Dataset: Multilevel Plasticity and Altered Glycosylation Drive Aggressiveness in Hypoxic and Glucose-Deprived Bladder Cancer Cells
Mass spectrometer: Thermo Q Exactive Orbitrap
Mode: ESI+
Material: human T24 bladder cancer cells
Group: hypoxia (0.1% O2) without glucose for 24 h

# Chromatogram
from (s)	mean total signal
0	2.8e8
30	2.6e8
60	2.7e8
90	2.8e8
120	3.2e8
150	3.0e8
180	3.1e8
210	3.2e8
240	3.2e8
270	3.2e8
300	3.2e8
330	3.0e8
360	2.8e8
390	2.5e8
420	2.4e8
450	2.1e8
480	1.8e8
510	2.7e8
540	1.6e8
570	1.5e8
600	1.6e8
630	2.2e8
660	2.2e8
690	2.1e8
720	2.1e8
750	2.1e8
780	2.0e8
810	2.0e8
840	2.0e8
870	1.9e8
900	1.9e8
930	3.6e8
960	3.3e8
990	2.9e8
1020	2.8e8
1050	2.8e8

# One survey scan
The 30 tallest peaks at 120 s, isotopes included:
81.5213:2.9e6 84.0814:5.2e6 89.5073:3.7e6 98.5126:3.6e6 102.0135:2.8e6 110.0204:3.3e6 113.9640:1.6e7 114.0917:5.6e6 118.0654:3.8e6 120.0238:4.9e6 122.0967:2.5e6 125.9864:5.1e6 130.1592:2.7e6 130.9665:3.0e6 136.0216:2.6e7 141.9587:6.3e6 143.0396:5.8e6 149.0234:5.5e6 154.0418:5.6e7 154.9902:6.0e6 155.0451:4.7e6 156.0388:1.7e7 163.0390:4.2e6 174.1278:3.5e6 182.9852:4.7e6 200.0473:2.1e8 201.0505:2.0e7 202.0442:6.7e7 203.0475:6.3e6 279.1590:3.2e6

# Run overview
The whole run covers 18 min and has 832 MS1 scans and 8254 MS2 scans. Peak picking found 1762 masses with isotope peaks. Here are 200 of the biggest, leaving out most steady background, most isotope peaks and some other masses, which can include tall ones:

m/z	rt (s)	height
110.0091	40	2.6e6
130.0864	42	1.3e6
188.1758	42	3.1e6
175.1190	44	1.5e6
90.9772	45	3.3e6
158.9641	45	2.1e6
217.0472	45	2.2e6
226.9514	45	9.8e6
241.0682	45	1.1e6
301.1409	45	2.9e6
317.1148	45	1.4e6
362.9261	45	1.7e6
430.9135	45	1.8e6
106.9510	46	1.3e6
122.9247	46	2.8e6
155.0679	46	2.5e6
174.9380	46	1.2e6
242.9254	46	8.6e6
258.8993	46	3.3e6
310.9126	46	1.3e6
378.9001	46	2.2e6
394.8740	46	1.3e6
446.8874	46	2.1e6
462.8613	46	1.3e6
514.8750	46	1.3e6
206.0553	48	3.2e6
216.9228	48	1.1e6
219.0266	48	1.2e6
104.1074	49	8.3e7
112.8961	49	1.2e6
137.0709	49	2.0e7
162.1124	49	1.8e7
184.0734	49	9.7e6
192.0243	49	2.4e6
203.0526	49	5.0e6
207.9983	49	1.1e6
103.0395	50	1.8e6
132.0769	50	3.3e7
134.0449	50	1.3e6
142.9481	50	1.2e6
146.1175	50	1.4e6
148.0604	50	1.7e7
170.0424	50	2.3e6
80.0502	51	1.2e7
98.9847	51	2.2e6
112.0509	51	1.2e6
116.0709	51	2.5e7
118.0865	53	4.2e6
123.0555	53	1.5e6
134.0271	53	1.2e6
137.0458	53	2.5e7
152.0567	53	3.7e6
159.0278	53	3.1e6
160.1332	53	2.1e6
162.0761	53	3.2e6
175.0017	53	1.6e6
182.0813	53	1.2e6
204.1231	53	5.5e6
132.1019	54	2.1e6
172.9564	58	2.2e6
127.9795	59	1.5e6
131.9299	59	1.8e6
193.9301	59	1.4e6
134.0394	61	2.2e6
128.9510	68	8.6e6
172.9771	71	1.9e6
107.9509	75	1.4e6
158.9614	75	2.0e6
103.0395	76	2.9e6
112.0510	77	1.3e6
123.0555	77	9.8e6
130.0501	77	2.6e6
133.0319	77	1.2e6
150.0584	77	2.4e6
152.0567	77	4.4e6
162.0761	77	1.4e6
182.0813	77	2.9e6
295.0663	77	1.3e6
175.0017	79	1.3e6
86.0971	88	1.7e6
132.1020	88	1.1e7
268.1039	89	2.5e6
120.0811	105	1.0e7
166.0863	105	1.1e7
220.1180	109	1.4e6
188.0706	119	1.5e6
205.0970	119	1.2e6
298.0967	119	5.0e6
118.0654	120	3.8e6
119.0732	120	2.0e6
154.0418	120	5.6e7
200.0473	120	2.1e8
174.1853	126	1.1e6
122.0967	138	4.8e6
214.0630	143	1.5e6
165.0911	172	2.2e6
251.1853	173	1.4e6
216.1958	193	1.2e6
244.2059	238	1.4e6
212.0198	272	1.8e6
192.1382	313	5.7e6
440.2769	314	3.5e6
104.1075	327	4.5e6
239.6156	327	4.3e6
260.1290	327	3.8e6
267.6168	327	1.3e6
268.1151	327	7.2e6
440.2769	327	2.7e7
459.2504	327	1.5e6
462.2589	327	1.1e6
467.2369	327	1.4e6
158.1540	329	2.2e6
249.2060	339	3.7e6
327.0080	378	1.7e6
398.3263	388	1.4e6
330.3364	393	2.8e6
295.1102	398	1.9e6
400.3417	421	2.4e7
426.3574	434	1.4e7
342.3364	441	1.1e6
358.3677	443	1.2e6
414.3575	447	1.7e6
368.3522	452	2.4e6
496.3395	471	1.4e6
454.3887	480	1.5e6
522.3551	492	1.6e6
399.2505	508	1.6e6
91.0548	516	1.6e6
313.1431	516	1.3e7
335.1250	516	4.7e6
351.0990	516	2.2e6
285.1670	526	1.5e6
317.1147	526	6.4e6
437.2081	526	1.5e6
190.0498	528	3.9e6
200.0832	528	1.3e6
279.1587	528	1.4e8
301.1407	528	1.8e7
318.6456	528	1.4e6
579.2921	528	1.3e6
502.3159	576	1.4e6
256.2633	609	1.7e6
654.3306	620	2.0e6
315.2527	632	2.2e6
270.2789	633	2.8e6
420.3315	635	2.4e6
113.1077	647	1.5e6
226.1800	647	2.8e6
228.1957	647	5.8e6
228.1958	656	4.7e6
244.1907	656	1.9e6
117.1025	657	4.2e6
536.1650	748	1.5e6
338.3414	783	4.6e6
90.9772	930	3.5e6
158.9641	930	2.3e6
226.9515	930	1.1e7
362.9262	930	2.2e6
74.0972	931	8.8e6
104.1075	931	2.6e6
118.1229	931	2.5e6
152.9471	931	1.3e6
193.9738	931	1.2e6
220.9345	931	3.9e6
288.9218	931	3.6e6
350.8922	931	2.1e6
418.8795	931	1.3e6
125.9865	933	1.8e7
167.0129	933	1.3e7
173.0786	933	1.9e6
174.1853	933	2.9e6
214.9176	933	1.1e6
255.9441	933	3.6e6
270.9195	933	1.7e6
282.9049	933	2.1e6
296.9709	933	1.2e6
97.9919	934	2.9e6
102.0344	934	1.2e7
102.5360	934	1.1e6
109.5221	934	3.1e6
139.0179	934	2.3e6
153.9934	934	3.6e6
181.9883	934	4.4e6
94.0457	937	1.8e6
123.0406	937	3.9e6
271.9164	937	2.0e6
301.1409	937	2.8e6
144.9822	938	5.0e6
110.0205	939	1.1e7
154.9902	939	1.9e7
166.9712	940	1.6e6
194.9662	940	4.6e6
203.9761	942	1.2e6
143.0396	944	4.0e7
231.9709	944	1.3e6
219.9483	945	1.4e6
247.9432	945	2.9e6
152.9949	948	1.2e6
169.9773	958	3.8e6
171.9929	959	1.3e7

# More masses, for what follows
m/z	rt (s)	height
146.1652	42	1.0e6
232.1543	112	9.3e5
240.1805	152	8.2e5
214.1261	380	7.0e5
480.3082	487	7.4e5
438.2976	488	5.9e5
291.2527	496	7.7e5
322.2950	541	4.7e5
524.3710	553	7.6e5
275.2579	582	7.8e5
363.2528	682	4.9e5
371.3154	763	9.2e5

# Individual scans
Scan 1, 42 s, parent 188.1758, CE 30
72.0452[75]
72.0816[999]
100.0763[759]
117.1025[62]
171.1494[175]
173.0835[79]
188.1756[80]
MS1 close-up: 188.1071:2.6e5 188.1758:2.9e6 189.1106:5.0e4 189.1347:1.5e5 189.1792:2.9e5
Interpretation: Formula C9H21N3O, ion [M+H]+. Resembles N1-Acetylspermidine (CC(=O)NCCCNCCCCN) but not peak for peak; possibly an isomer.
Peaks: 72.0452 C3H6NO+ | 72.0816 C4H10N+ | 100.0763 C5H10NO+ | 117.1025 C5H13N2O+ | 171.1494 C9H19N2O+ | 188.1756 C9H22N3O+ (precursor)

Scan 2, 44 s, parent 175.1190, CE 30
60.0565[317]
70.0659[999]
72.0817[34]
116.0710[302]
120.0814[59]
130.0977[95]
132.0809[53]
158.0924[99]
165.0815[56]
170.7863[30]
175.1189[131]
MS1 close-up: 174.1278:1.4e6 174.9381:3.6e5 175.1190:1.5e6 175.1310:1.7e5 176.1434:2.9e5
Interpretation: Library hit: Arginine; C6H14N4O2; [M+H]+; N=C(N)NCCCC(N)C(=O)O. No standard was run, so an isomer is possible.
Peaks: 70.0659 C4H8N+ | 72.0817 C4H10N+ | 116.0710 C5H10NO2+ (*CCCC(N)C(=O)O) | 130.0977 C5H12N3O+ | 158.0924 C6H12N3O2+ | 175.1189 C6H15N4O2+ (precursor)

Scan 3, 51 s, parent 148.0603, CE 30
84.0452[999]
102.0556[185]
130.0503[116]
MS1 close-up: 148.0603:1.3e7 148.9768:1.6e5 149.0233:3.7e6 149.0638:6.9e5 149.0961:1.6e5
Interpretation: [M+H]+, C5H9NO4, NC(CCC(=O)O)C(=O)O, glutamic acid [level 2].
Peaks: 84.0452 C4H6NO+ | 102.0556 C4H8NO2+ | 130.0503 C5H8NO3+

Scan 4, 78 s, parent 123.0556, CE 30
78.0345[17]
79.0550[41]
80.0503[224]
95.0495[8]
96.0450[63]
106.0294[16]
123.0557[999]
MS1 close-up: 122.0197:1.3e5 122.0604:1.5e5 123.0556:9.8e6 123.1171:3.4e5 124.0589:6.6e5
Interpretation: Best structure, with high confidence: Nicotinamide, NC(=O)c1cccnc1 (C6H6N2O, [M+H]+). (p = 0.92). Class: Pyridines and derivatives.
Peaks: 78.0345 C5H4N+ | 80.0503 C5H6N+ | 96.0450 C5H6NO+ | 106.0294 C6H4NO+ | 123.0557 C6H7N2O+ (precursor)
Candidates for C6H6N2O [M+H]+, with the chance of each: Nicotinamide, NC(=O)c1cccnc1 0.92 | none of these 0.08

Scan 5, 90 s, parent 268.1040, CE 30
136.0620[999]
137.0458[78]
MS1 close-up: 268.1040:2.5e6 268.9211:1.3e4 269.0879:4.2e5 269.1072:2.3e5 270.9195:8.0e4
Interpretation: Likely Adenosine, Nc1ncnc2c1ncn2C1OC(CO)C(O)C1O (C10H13N5O4, [M+H]+). (p = 0.78). Class: Purine nucleosides.
Peaks: 136.0620 C5H6N5+ protonated adenine | 137.0458 C5H5N4O+
Candidates for C10H13N5O4 [M+H]+, with the chance of each: Adenosine, Nc1ncnc2c1ncn2C1OC(CO)C(O)C1O 0.78 | none of these 0.22

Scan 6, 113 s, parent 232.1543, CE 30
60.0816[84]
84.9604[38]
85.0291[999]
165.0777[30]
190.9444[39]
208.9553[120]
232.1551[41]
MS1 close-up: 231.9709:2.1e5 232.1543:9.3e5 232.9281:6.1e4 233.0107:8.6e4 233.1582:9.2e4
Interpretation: Level 3: CAR 4:0 | C11H21NO4 | [M+H]+. The spectrum gives chain length, not branching or attachment site.
Peaks: 60.0816 C3H10N+ | 85.0291 C4H5O2+ | 232.1551 C11H22NO4+ (precursor)

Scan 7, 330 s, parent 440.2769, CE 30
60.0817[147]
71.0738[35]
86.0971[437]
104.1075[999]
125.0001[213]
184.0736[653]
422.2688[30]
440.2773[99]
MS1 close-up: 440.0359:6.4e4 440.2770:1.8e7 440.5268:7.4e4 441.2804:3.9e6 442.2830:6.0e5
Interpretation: [M+H]+ of LPC 12:0, C20H42NO7P (rule-based lipid annotation).
Peaks: 60.0817 C3H10N+ | 86.0971 C5H12N+ | 104.1075 C5H14NO+ | 125.0001 C2H6O4P+ | 184.0736 C5H15NO4P+ | 440.2773 C20H43NO7P+ (precursor)

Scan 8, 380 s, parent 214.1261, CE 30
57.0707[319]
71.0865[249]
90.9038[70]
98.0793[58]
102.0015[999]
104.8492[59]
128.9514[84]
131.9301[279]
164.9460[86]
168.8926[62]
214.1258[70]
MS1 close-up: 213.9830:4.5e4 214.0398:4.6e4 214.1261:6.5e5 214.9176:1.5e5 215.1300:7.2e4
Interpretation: [M+H]+ of C11H19NOS; best candidate, uncertain: Octhilinone, CCCCCCCCn1sccc1=O. (p = 0.51).
Peaks: 57.0707 C4H9+ | 71.0865 C5H11+ | 102.0015 C3H4NOS+ | 214.1258 C11H20NOS+ (precursor)
Candidates for C11H19NOS [M+H]+, with the chance of each: Octhilinone, CCCCCCCCn1sccc1=O 0.51 | 2-octoxy-1,3-thiazole, CCCCCCCCOc1nccs1 0.10 | none of these 0.39

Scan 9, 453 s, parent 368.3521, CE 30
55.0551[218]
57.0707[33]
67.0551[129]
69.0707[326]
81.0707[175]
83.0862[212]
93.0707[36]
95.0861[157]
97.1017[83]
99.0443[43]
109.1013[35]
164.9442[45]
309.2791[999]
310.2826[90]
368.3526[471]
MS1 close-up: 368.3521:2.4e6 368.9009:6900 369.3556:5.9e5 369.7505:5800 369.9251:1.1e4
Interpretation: Tentatively the lipid FA 18:1 ester of choline (C23H46NO2, [M]+). (p = 0.63).
Peaks: 55.0551 C4H7+ | 67.0551 C5H7+ | 69.0707 C5H9+ | 81.0707 C6H9+ | 83.0862 C6H11+ | 95.0861 C7H11+ | 97.1017 C7H13+ | 99.0443 C5H7O2+ | 309.2791 C20H37O2+ | 368.3526 C23H46NO2+ (precursor)

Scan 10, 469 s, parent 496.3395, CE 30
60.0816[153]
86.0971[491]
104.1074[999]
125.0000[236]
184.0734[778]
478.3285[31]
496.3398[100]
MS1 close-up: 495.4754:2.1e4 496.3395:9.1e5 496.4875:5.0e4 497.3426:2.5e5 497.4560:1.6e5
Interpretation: LPC 16:0, C24H50NO7P, [M+H]+; lysophosphatidylcholine by its class-specific fragments. The spectrum gives chain length, not branching or attachment site.
Peaks: 60.0816 C3H10N+ | 86.0971 C5H12N+ | 104.1074 C5H14NO+ | 125.0000 C2H6O4P+ | 184.0734 C5H15NO4P+ | 496.3398 C24H51NO7P+ (precursor)

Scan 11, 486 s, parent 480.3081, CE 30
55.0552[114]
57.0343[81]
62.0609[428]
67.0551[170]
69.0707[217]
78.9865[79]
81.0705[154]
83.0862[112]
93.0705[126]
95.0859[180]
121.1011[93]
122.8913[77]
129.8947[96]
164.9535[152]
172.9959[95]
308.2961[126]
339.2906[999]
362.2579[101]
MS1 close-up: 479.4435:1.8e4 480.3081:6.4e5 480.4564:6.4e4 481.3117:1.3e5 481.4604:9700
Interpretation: [M+H]+ of LPE 18:1, C23H46NO7P (rule-based lipid annotation). The chain is known only by its carbons and double bonds.
Peaks: 55.0552 C4H7+ | 57.0343 C3H5O+ | 62.0609 C2H8NO+ | 67.0551 C5H7+ | 69.0707 C5H9+ | 81.0705 C6H9+ | 83.0862 C6H11+ | 93.0705 C7H9+ | 95.0859 C7H11+ | 121.1011 C9H13+ | 308.2961 C20H38NO+ | 339.2906 C21H39O3+

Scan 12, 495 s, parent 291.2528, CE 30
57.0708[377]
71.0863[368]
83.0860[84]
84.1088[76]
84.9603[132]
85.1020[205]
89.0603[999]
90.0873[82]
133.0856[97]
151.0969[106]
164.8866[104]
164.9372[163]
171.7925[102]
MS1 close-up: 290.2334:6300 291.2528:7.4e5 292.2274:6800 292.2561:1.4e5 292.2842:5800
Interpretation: Likely 2-[2-(2-decoxyethoxy)ethoxy]ethanol, CCCCCCCCCCOCCOCCOCCO or a close isomer (C16H34O4, [M+H]+). (p = 0.70).
Peaks: 57.0708 C4H9+ | 71.0863 C5H11+ | 83.0860 C6H11+ | 85.1020 C6H13+ | 151.0969 C6H15O4+

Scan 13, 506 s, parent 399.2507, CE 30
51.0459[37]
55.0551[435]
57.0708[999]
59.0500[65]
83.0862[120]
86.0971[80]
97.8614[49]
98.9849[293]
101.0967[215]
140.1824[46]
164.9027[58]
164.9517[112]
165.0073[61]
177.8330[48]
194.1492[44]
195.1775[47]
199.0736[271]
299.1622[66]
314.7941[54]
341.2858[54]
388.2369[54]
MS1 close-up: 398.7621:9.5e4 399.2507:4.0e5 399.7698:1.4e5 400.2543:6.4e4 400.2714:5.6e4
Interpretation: Best structure, with high confidence: Tri(butoxyethyl)phosphate, CCCCOCCOP(=O)(OCCOCCCC)OCCOCCCC (C18H39O7P, [M+H]+). (p = 0.92). Class: Organic phosphoric acids and derivatives.
Peaks: 55.0551 C4H7+ | 57.0708 C4H9+ (*CCCC) | 59.0500 C3H7O+ | 83.0862 C6H11+ | 98.9849 H4O4P+ | 101.0967 C6H13O+ (*CCOCCCC) | 199.0736 C6H16O5P+ | 299.1622 C12H28O6P+ (*OP(=O)(OCCOCCCC)OCCOCCCC)
Candidates for C18H39O7P [M+H]+, with the chance of each: Tri(butoxyethyl)phosphate, CCCCOCCOP(=O)(OCCOCCCC)OCCOCCCC 0.92 | none of these 0.08

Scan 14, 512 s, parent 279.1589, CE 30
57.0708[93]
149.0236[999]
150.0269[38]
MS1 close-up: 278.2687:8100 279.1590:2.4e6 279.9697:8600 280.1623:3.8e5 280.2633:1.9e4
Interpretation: [M+H]+ of C16H22O4; a weak lead is Dibutyl phthalate, CCCCOC(=O)c1ccccc1C(=O)OCCCC or something close to it. (p = 0.68).
Peaks: 57.0708 C4H9+ | 149.0236 C8H5O3+

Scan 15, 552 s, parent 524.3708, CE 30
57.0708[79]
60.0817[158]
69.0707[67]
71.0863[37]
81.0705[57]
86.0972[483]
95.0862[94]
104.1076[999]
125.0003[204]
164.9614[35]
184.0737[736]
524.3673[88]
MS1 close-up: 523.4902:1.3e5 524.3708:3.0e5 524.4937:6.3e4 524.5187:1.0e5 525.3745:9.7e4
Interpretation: Fragments are those of a lysophosphatidylcholine. Mass fits LPC 18:0, C26H54NO7P, as [M+H]+. The spectrum gives chain length, not branching or attachment site.
Peaks: 57.0708 C4H9+ | 60.0817 C3H10N+ | 69.0707 C5H9+ | 81.0705 C6H9+ | 86.0972 C5H12N+ | 95.0862 C7H11+ | 104.1076 C5H14NO+ | 125.0003 C2H6O4P+ | 184.0737 C5H15NO4P+ | 524.3673 C26H55NO7P+ (precursor)

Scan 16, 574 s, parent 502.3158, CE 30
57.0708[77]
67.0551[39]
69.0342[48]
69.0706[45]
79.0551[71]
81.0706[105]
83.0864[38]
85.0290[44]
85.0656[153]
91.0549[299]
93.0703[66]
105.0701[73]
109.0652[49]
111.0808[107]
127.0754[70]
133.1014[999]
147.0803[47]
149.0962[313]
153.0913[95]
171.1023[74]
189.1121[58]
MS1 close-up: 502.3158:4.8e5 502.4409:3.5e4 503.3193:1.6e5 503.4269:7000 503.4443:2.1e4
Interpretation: C29H40O6, [M+NH4]+: CCCc1ccc(C2OC(C(O)CO)C3OC(c4ccc(CCC)cc4)OC(CCC)C3O2)cc1 or an isomer (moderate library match).
Peaks: 79.0551 C6H7+ | 85.0656 C5H9O+ | 91.0549 C7H7+ | 105.0701 C8H9+ | 109.0652 C7H9O+ | 133.1014 C10H13+ | 147.0803 C10H11O+ | 149.0962 C10H13O+ | 153.0913 C9H13O2+ | 171.1023 C9H15O3+ | 189.1121 C9H17O4+

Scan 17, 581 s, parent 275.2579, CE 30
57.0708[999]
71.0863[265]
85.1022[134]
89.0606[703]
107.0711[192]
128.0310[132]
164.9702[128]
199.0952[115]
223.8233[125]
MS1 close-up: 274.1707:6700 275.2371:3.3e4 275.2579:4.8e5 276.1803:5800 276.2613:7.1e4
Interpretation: Likely 2-(2-dodecoxyethoxy)ethanol, CCCCCCCCCCCCOCCOCCO or a close isomer (C16H34O3, [M+H]+). (p = 0.75).
Peaks: 57.0708 C4H9+ | 71.0863 C5H11+ | 85.1022 C6H13+ | 107.0711 C4H11O3+

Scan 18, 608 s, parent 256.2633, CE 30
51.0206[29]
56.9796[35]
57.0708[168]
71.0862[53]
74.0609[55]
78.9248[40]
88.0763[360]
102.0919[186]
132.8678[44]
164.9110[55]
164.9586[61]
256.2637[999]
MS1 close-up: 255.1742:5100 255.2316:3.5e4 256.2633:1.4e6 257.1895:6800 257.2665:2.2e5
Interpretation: Likely Palmitamide, CCCCCCCCCCCCCCCC(N)=O or a close isomer (C16H33NO, [M+H]+). (p = 0.88).
Peaks: 57.0708 C4H9+ | 71.0862 C5H11+ | 74.0609 C3H8NO+ | 88.0763 C4H10NO+ | 102.0919 C5H12NO+ | 256.2637 C16H34NO+ (precursor)

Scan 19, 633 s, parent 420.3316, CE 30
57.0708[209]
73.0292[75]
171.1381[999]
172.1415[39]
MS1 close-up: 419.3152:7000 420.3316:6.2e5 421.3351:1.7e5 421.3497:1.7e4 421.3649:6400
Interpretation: Likely Triethylene glycol bis(2-ethylhexanoate), CCCCC(CC)C(=O)OCCOCCOCCOC(=O)C(CC)CCCC (C22H42O6, [M+NH4]+). (p = 0.86).
Peaks: 57.0708 C4H9+ (*CCCC) | 73.0292 C3H5O2+ | 171.1381 C10H19O2+ (*CCOC(=O)C(CC)CCCC)
Candidates for C22H42O6 [M+NH4]+, with the chance of each: Triethylene glycol bis(2-ethylhexanoate), CCCCC(CC)C(=O)OCCOCCOCCOC(=O)C(CC)CCCC 0.86 | none of these 0.14

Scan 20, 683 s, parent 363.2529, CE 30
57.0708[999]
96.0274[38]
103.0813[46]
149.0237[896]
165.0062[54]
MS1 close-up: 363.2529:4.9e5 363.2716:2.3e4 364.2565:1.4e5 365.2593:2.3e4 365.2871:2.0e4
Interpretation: Likely Diheptyl phthalate, CCCCCCCOC(=O)c1ccccc1C(=O)OCCCCCCC or a close isomer (C22H34O4, [M+H]+). (p = 0.75).
Peaks: 57.0708 C4H9+ | 149.0237 C8H5O3+

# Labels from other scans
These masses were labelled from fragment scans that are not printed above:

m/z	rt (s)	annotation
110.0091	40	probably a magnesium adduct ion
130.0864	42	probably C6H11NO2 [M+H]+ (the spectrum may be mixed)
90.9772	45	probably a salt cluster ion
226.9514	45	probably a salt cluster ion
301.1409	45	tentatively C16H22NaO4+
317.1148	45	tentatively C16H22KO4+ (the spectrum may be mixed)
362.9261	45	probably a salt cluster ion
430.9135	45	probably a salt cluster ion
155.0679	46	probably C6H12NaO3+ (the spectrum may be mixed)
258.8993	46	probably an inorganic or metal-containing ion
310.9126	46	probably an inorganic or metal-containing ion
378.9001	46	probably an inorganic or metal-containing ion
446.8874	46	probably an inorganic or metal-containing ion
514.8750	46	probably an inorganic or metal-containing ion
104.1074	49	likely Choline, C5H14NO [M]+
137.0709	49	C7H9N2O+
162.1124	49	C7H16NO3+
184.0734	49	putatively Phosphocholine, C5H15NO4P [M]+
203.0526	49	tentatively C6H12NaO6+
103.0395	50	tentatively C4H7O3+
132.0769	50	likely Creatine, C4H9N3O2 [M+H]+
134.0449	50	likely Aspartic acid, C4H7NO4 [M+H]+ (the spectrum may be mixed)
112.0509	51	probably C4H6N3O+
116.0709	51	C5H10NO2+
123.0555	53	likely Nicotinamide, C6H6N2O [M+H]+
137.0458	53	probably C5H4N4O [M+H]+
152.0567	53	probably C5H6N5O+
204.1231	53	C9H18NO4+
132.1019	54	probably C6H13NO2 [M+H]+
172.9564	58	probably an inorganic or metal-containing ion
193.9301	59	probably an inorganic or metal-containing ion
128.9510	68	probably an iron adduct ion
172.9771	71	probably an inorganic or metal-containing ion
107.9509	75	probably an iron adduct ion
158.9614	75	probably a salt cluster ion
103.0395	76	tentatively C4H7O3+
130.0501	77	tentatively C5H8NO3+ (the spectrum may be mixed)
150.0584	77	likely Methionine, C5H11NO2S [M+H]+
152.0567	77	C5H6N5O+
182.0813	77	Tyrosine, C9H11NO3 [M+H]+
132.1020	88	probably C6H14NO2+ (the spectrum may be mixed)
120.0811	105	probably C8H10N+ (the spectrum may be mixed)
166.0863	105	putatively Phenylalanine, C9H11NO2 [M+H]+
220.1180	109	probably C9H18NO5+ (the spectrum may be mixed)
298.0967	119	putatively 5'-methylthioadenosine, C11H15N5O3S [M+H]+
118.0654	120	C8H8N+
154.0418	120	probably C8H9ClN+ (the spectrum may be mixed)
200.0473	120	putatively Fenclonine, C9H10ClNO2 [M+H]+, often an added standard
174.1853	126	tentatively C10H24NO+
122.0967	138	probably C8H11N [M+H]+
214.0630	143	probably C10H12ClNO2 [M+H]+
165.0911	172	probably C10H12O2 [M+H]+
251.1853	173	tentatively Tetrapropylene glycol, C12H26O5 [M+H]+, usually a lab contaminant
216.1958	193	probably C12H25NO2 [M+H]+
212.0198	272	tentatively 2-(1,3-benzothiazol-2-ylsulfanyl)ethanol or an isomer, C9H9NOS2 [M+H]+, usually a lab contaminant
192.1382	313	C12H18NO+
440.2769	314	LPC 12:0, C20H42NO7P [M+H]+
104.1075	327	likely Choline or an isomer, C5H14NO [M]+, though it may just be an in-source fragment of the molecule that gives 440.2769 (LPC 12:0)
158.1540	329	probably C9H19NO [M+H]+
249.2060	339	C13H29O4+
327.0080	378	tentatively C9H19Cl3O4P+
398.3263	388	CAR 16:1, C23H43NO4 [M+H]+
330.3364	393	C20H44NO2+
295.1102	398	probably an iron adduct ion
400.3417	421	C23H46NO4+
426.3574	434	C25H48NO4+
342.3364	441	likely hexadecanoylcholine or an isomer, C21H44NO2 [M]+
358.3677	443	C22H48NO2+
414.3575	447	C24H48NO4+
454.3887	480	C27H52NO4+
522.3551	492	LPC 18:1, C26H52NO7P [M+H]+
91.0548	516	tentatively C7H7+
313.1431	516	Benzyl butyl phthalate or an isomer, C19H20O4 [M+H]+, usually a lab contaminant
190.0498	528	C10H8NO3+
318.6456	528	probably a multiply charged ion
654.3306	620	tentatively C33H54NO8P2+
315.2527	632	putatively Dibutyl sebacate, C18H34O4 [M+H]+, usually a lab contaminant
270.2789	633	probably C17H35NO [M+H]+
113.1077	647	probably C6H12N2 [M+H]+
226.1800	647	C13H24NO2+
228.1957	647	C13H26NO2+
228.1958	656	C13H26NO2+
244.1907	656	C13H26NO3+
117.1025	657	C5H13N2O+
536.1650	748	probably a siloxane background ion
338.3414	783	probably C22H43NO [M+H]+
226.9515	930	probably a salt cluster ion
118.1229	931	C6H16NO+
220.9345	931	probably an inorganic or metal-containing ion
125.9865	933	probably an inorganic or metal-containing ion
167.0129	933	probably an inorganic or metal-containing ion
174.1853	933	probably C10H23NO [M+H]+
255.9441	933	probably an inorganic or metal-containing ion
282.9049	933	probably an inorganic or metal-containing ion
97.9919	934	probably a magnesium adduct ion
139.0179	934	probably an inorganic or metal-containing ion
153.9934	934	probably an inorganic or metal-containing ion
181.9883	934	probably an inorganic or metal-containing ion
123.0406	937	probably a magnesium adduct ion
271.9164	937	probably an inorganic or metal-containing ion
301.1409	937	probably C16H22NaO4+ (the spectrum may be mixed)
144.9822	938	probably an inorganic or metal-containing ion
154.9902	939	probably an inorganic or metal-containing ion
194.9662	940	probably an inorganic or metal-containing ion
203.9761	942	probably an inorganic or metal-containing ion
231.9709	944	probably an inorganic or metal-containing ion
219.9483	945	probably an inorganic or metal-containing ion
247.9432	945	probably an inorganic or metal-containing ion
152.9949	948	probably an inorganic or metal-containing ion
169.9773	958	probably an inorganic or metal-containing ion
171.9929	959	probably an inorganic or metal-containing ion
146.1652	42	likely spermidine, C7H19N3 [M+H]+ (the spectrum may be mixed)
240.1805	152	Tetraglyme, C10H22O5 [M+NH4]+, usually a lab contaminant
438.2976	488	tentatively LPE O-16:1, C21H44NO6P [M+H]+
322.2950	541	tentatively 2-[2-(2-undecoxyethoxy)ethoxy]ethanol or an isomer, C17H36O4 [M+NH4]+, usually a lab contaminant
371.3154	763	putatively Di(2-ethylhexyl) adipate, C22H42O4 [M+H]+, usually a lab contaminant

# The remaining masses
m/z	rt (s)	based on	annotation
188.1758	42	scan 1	tentatively N1-Acetylspermidine or an isomer, C9H21N3O [M+H]+
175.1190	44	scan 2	putatively Arginine, C6H14N4O2 [M+H]+
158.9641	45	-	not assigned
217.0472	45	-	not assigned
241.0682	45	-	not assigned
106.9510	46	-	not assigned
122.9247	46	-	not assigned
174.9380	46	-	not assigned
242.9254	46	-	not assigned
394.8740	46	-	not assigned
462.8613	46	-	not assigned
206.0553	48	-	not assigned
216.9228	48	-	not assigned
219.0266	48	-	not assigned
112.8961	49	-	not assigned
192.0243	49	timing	probably [M+2Na-H]+ of the molecule that gives 148.0604 (putatively glutamic acid)
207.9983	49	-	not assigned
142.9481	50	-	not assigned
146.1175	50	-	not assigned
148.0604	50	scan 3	putatively glutamic acid, C5H9NO4 [M+H]+
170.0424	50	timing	probably [M+Na]+ of the molecule that gives 148.0604 (putatively glutamic acid)
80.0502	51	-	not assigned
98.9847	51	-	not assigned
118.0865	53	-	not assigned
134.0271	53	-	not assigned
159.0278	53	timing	probably [M+Na]+ of the molecule that gives 137.0458 (C5H4N4O)
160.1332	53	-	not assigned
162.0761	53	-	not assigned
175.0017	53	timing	probably [M+K]+ of the molecule that gives 137.0458 (C5H4N4O)
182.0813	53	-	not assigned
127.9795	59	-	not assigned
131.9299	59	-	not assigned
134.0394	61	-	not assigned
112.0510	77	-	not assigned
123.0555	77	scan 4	Nicotinamide, C6H6N2O [M+H]+
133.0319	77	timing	probably [M+H-NH3]+ of the molecule that gives 150.0584 (likely Methionine)
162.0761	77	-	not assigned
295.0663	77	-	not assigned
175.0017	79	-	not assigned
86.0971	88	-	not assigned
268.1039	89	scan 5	likely Adenosine, C10H13N5O4 [M+H]+
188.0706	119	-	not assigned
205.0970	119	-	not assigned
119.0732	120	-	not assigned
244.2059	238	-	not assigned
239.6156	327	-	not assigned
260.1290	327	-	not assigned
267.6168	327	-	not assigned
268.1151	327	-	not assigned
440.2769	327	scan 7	LPC 12:0, C20H42NO7P [M+H]+
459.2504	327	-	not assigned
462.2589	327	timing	probably [M+Na]+ of the molecule that gives 440.2769 (LPC 12:0)
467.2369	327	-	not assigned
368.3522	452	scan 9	tentatively FA 18:1 ester of choline, C23H46NO2 [M]+
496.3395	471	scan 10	LPC 16:0, C24H50NO7P [M+H]+
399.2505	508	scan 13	Tri(butoxyethyl)phosphate, C18H39O7P [M+H]+, usually a lab contaminant
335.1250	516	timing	probably [M+Na]+ of the molecule that gives 313.1431 (Benzyl butyl phthalate or an isomer), usually a lab contaminant
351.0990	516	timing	probably [M+K]+ of the molecule that gives 313.1431 (Benzyl butyl phthalate or an isomer), usually a lab contaminant
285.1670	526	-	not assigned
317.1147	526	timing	probably [M+K]+ of the molecule that gives 279.1587 (tentatively Dibutyl phthalate or an isomer), usually a lab contaminant
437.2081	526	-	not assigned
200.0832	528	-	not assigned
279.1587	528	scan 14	tentatively Dibutyl phthalate or an isomer, C16H22O4 [M+H]+, usually a lab contaminant
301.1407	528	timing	probably [M+Na]+ of the molecule that gives 279.1587 (tentatively Dibutyl phthalate or an isomer), usually a lab contaminant
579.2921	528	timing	probably [2M+Na]+ of the molecule that gives 279.1587 (tentatively Dibutyl phthalate or an isomer), usually a lab contaminant
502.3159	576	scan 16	tentatively CCCc1ccc(C2OC(C(O)CO)C3OC(c4ccc(CCC)cc4)OC(CCC)C3O2)cc1 or an isomer, C29H40O6 [M+NH4]+
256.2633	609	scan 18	likely Palmitamide or an isomer, C16H33NO [M+H]+, usually a lab contaminant
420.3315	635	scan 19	likely Triethylene glycol bis(2-ethylhexanoate), C22H42O6 [M+NH4]+, usually a lab contaminant
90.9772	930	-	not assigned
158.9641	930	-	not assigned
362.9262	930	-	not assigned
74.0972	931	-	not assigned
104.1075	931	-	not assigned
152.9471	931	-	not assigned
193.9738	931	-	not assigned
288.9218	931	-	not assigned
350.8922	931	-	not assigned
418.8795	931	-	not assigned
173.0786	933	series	probably an ethoxylated polymer, one of a series with steps of C2H4O
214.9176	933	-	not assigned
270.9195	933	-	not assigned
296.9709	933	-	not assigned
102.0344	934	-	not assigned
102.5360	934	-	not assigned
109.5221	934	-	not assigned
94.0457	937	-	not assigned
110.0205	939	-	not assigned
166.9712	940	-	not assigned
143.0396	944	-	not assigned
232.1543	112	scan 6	CAR 4:0, C11H21NO4 [M+H]+
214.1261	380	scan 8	tentatively Octhilinone, C11H19NOS [M+H]+, usually a lab contaminant
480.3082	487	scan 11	LPE 18:1, C23H46NO7P [M+H]+
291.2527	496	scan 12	likely 2-[2-(2-decoxyethoxy)ethoxy]ethanol or an isomer, C16H34O4 [M+H]+, usually a lab contaminant
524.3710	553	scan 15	LPC 18:0, C26H54NO7P [M+H]+
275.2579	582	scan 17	likely 2-(2-dodecoxyethoxy)ethanol or an isomer, C16H34O3 [M+H]+, usually a lab contaminant
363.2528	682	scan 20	likely Diheptyl phthalate or an isomer, C22H34O4 [M+H]+, usually a lab contaminant

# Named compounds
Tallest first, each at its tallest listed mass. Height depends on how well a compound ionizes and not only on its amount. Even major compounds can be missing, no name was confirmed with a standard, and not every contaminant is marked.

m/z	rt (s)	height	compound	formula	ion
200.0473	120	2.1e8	putatively Fenclonine, often an added standard	C9H10ClNO2	[M+H]+
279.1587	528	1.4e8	tentatively Dibutyl phthalate or an isomer, usually a lab contaminant	C16H22O4	[M+H]+
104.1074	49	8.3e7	likely Choline	C5H14NO	[M]+
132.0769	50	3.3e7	likely Creatine	C4H9N3O2	[M+H]+
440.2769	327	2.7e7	LPC 12:0	C20H42NO7P	[M+H]+
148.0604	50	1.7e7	putatively glutamic acid	C5H9NO4	[M+H]+
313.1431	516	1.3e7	Benzyl butyl phthalate or an isomer, usually a lab contaminant	C19H20O4	[M+H]+
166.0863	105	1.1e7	putatively Phenylalanine	C9H11NO2	[M+H]+
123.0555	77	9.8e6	Nicotinamide	C6H6N2O	[M+H]+
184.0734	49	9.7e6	putatively Phosphocholine	C5H15NO4P	[M]+
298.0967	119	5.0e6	putatively 5'-methylthioadenosine	C11H15N5O3S	[M+H]+
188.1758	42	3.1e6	tentatively N1-Acetylspermidine or an isomer	C9H21N3O	[M+H]+
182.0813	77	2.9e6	Tyrosine	C9H11NO3	[M+H]+
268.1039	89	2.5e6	likely Adenosine	C10H13N5O4	[M+H]+
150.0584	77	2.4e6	likely Methionine	C5H11NO2S	[M+H]+
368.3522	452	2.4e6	tentatively FA 18:1 ester of choline	C23H46NO2	[M]+
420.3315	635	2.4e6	likely Triethylene glycol bis(2-ethylhexanoate), usually a lab contaminant	C22H42O6	[M+NH4]+
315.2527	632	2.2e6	putatively Dibutyl sebacate, usually a lab contaminant	C18H34O4	[M+H]+
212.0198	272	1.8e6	tentatively 2-(1,3-benzothiazol-2-ylsulfanyl)ethanol or an isomer, usually a lab contaminant	C9H9NOS2	[M+H]+
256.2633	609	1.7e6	likely Palmitamide or an isomer, usually a lab contaminant	C16H33NO	[M+H]+
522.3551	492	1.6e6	LPC 18:1	C26H52NO7P	[M+H]+
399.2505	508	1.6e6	Tri(butoxyethyl)phosphate, usually a lab contaminant	C18H39O7P	[M+H]+
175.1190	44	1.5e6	putatively Arginine	C6H14N4O2	[M+H]+
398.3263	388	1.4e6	CAR 16:1	C23H43NO4	[M+H]+
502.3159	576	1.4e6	tentatively CCCc1ccc(C2OC(C(O)CO)C3OC(c4ccc(CCC)cc4)OC(CCC)C3O2)cc1 or an isomer	C29H40O6	[M+NH4]+
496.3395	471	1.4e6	LPC 16:0	C24H50NO7P	[M+H]+
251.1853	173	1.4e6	tentatively Tetrapropylene glycol, usually a lab contaminant	C12H26O5	[M+H]+
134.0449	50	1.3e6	likely Aspartic acid (the spectrum may be mixed)	C4H7NO4	[M+H]+
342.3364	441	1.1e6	likely hexadecanoylcholine or an isomer	C21H44NO2	[M]+
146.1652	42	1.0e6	likely spermidine (the spectrum may be mixed)	C7H19N3	[M+H]+
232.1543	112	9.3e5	CAR 4:0	C11H21NO4	[M+H]+
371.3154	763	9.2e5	putatively Di(2-ethylhexyl) adipate, usually a lab contaminant	C22H42O4	[M+H]+
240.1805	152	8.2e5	Tetraglyme, usually a lab contaminant	C10H22O5	[M+NH4]+
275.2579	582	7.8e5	likely 2-(2-dodecoxyethoxy)ethanol or an isomer, usually a lab contaminant	C16H34O3	[M+H]+
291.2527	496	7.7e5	likely 2-[2-(2-decoxyethoxy)ethoxy]ethanol or an isomer, usually a lab contaminant	C16H34O4	[M+H]+
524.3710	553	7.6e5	LPC 18:0	C26H54NO7P	[M+H]+
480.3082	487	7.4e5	LPE 18:1	C23H46NO7P	[M+H]+
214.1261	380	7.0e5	tentatively Octhilinone, usually a lab contaminant	C11H19NOS	[M+H]+
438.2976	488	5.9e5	tentatively LPE O-16:1	C21H44NO6P	[M+H]+
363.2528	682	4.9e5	likely Diheptyl phthalate or an isomer, usually a lab contaminant	C22H34O4	[M+H]+
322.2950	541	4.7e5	tentatively 2-[2-(2-undecoxyethoxy)ethoxy]ethanol or an isomer, usually a lab contaminant	C17H36O4	[M+NH4]+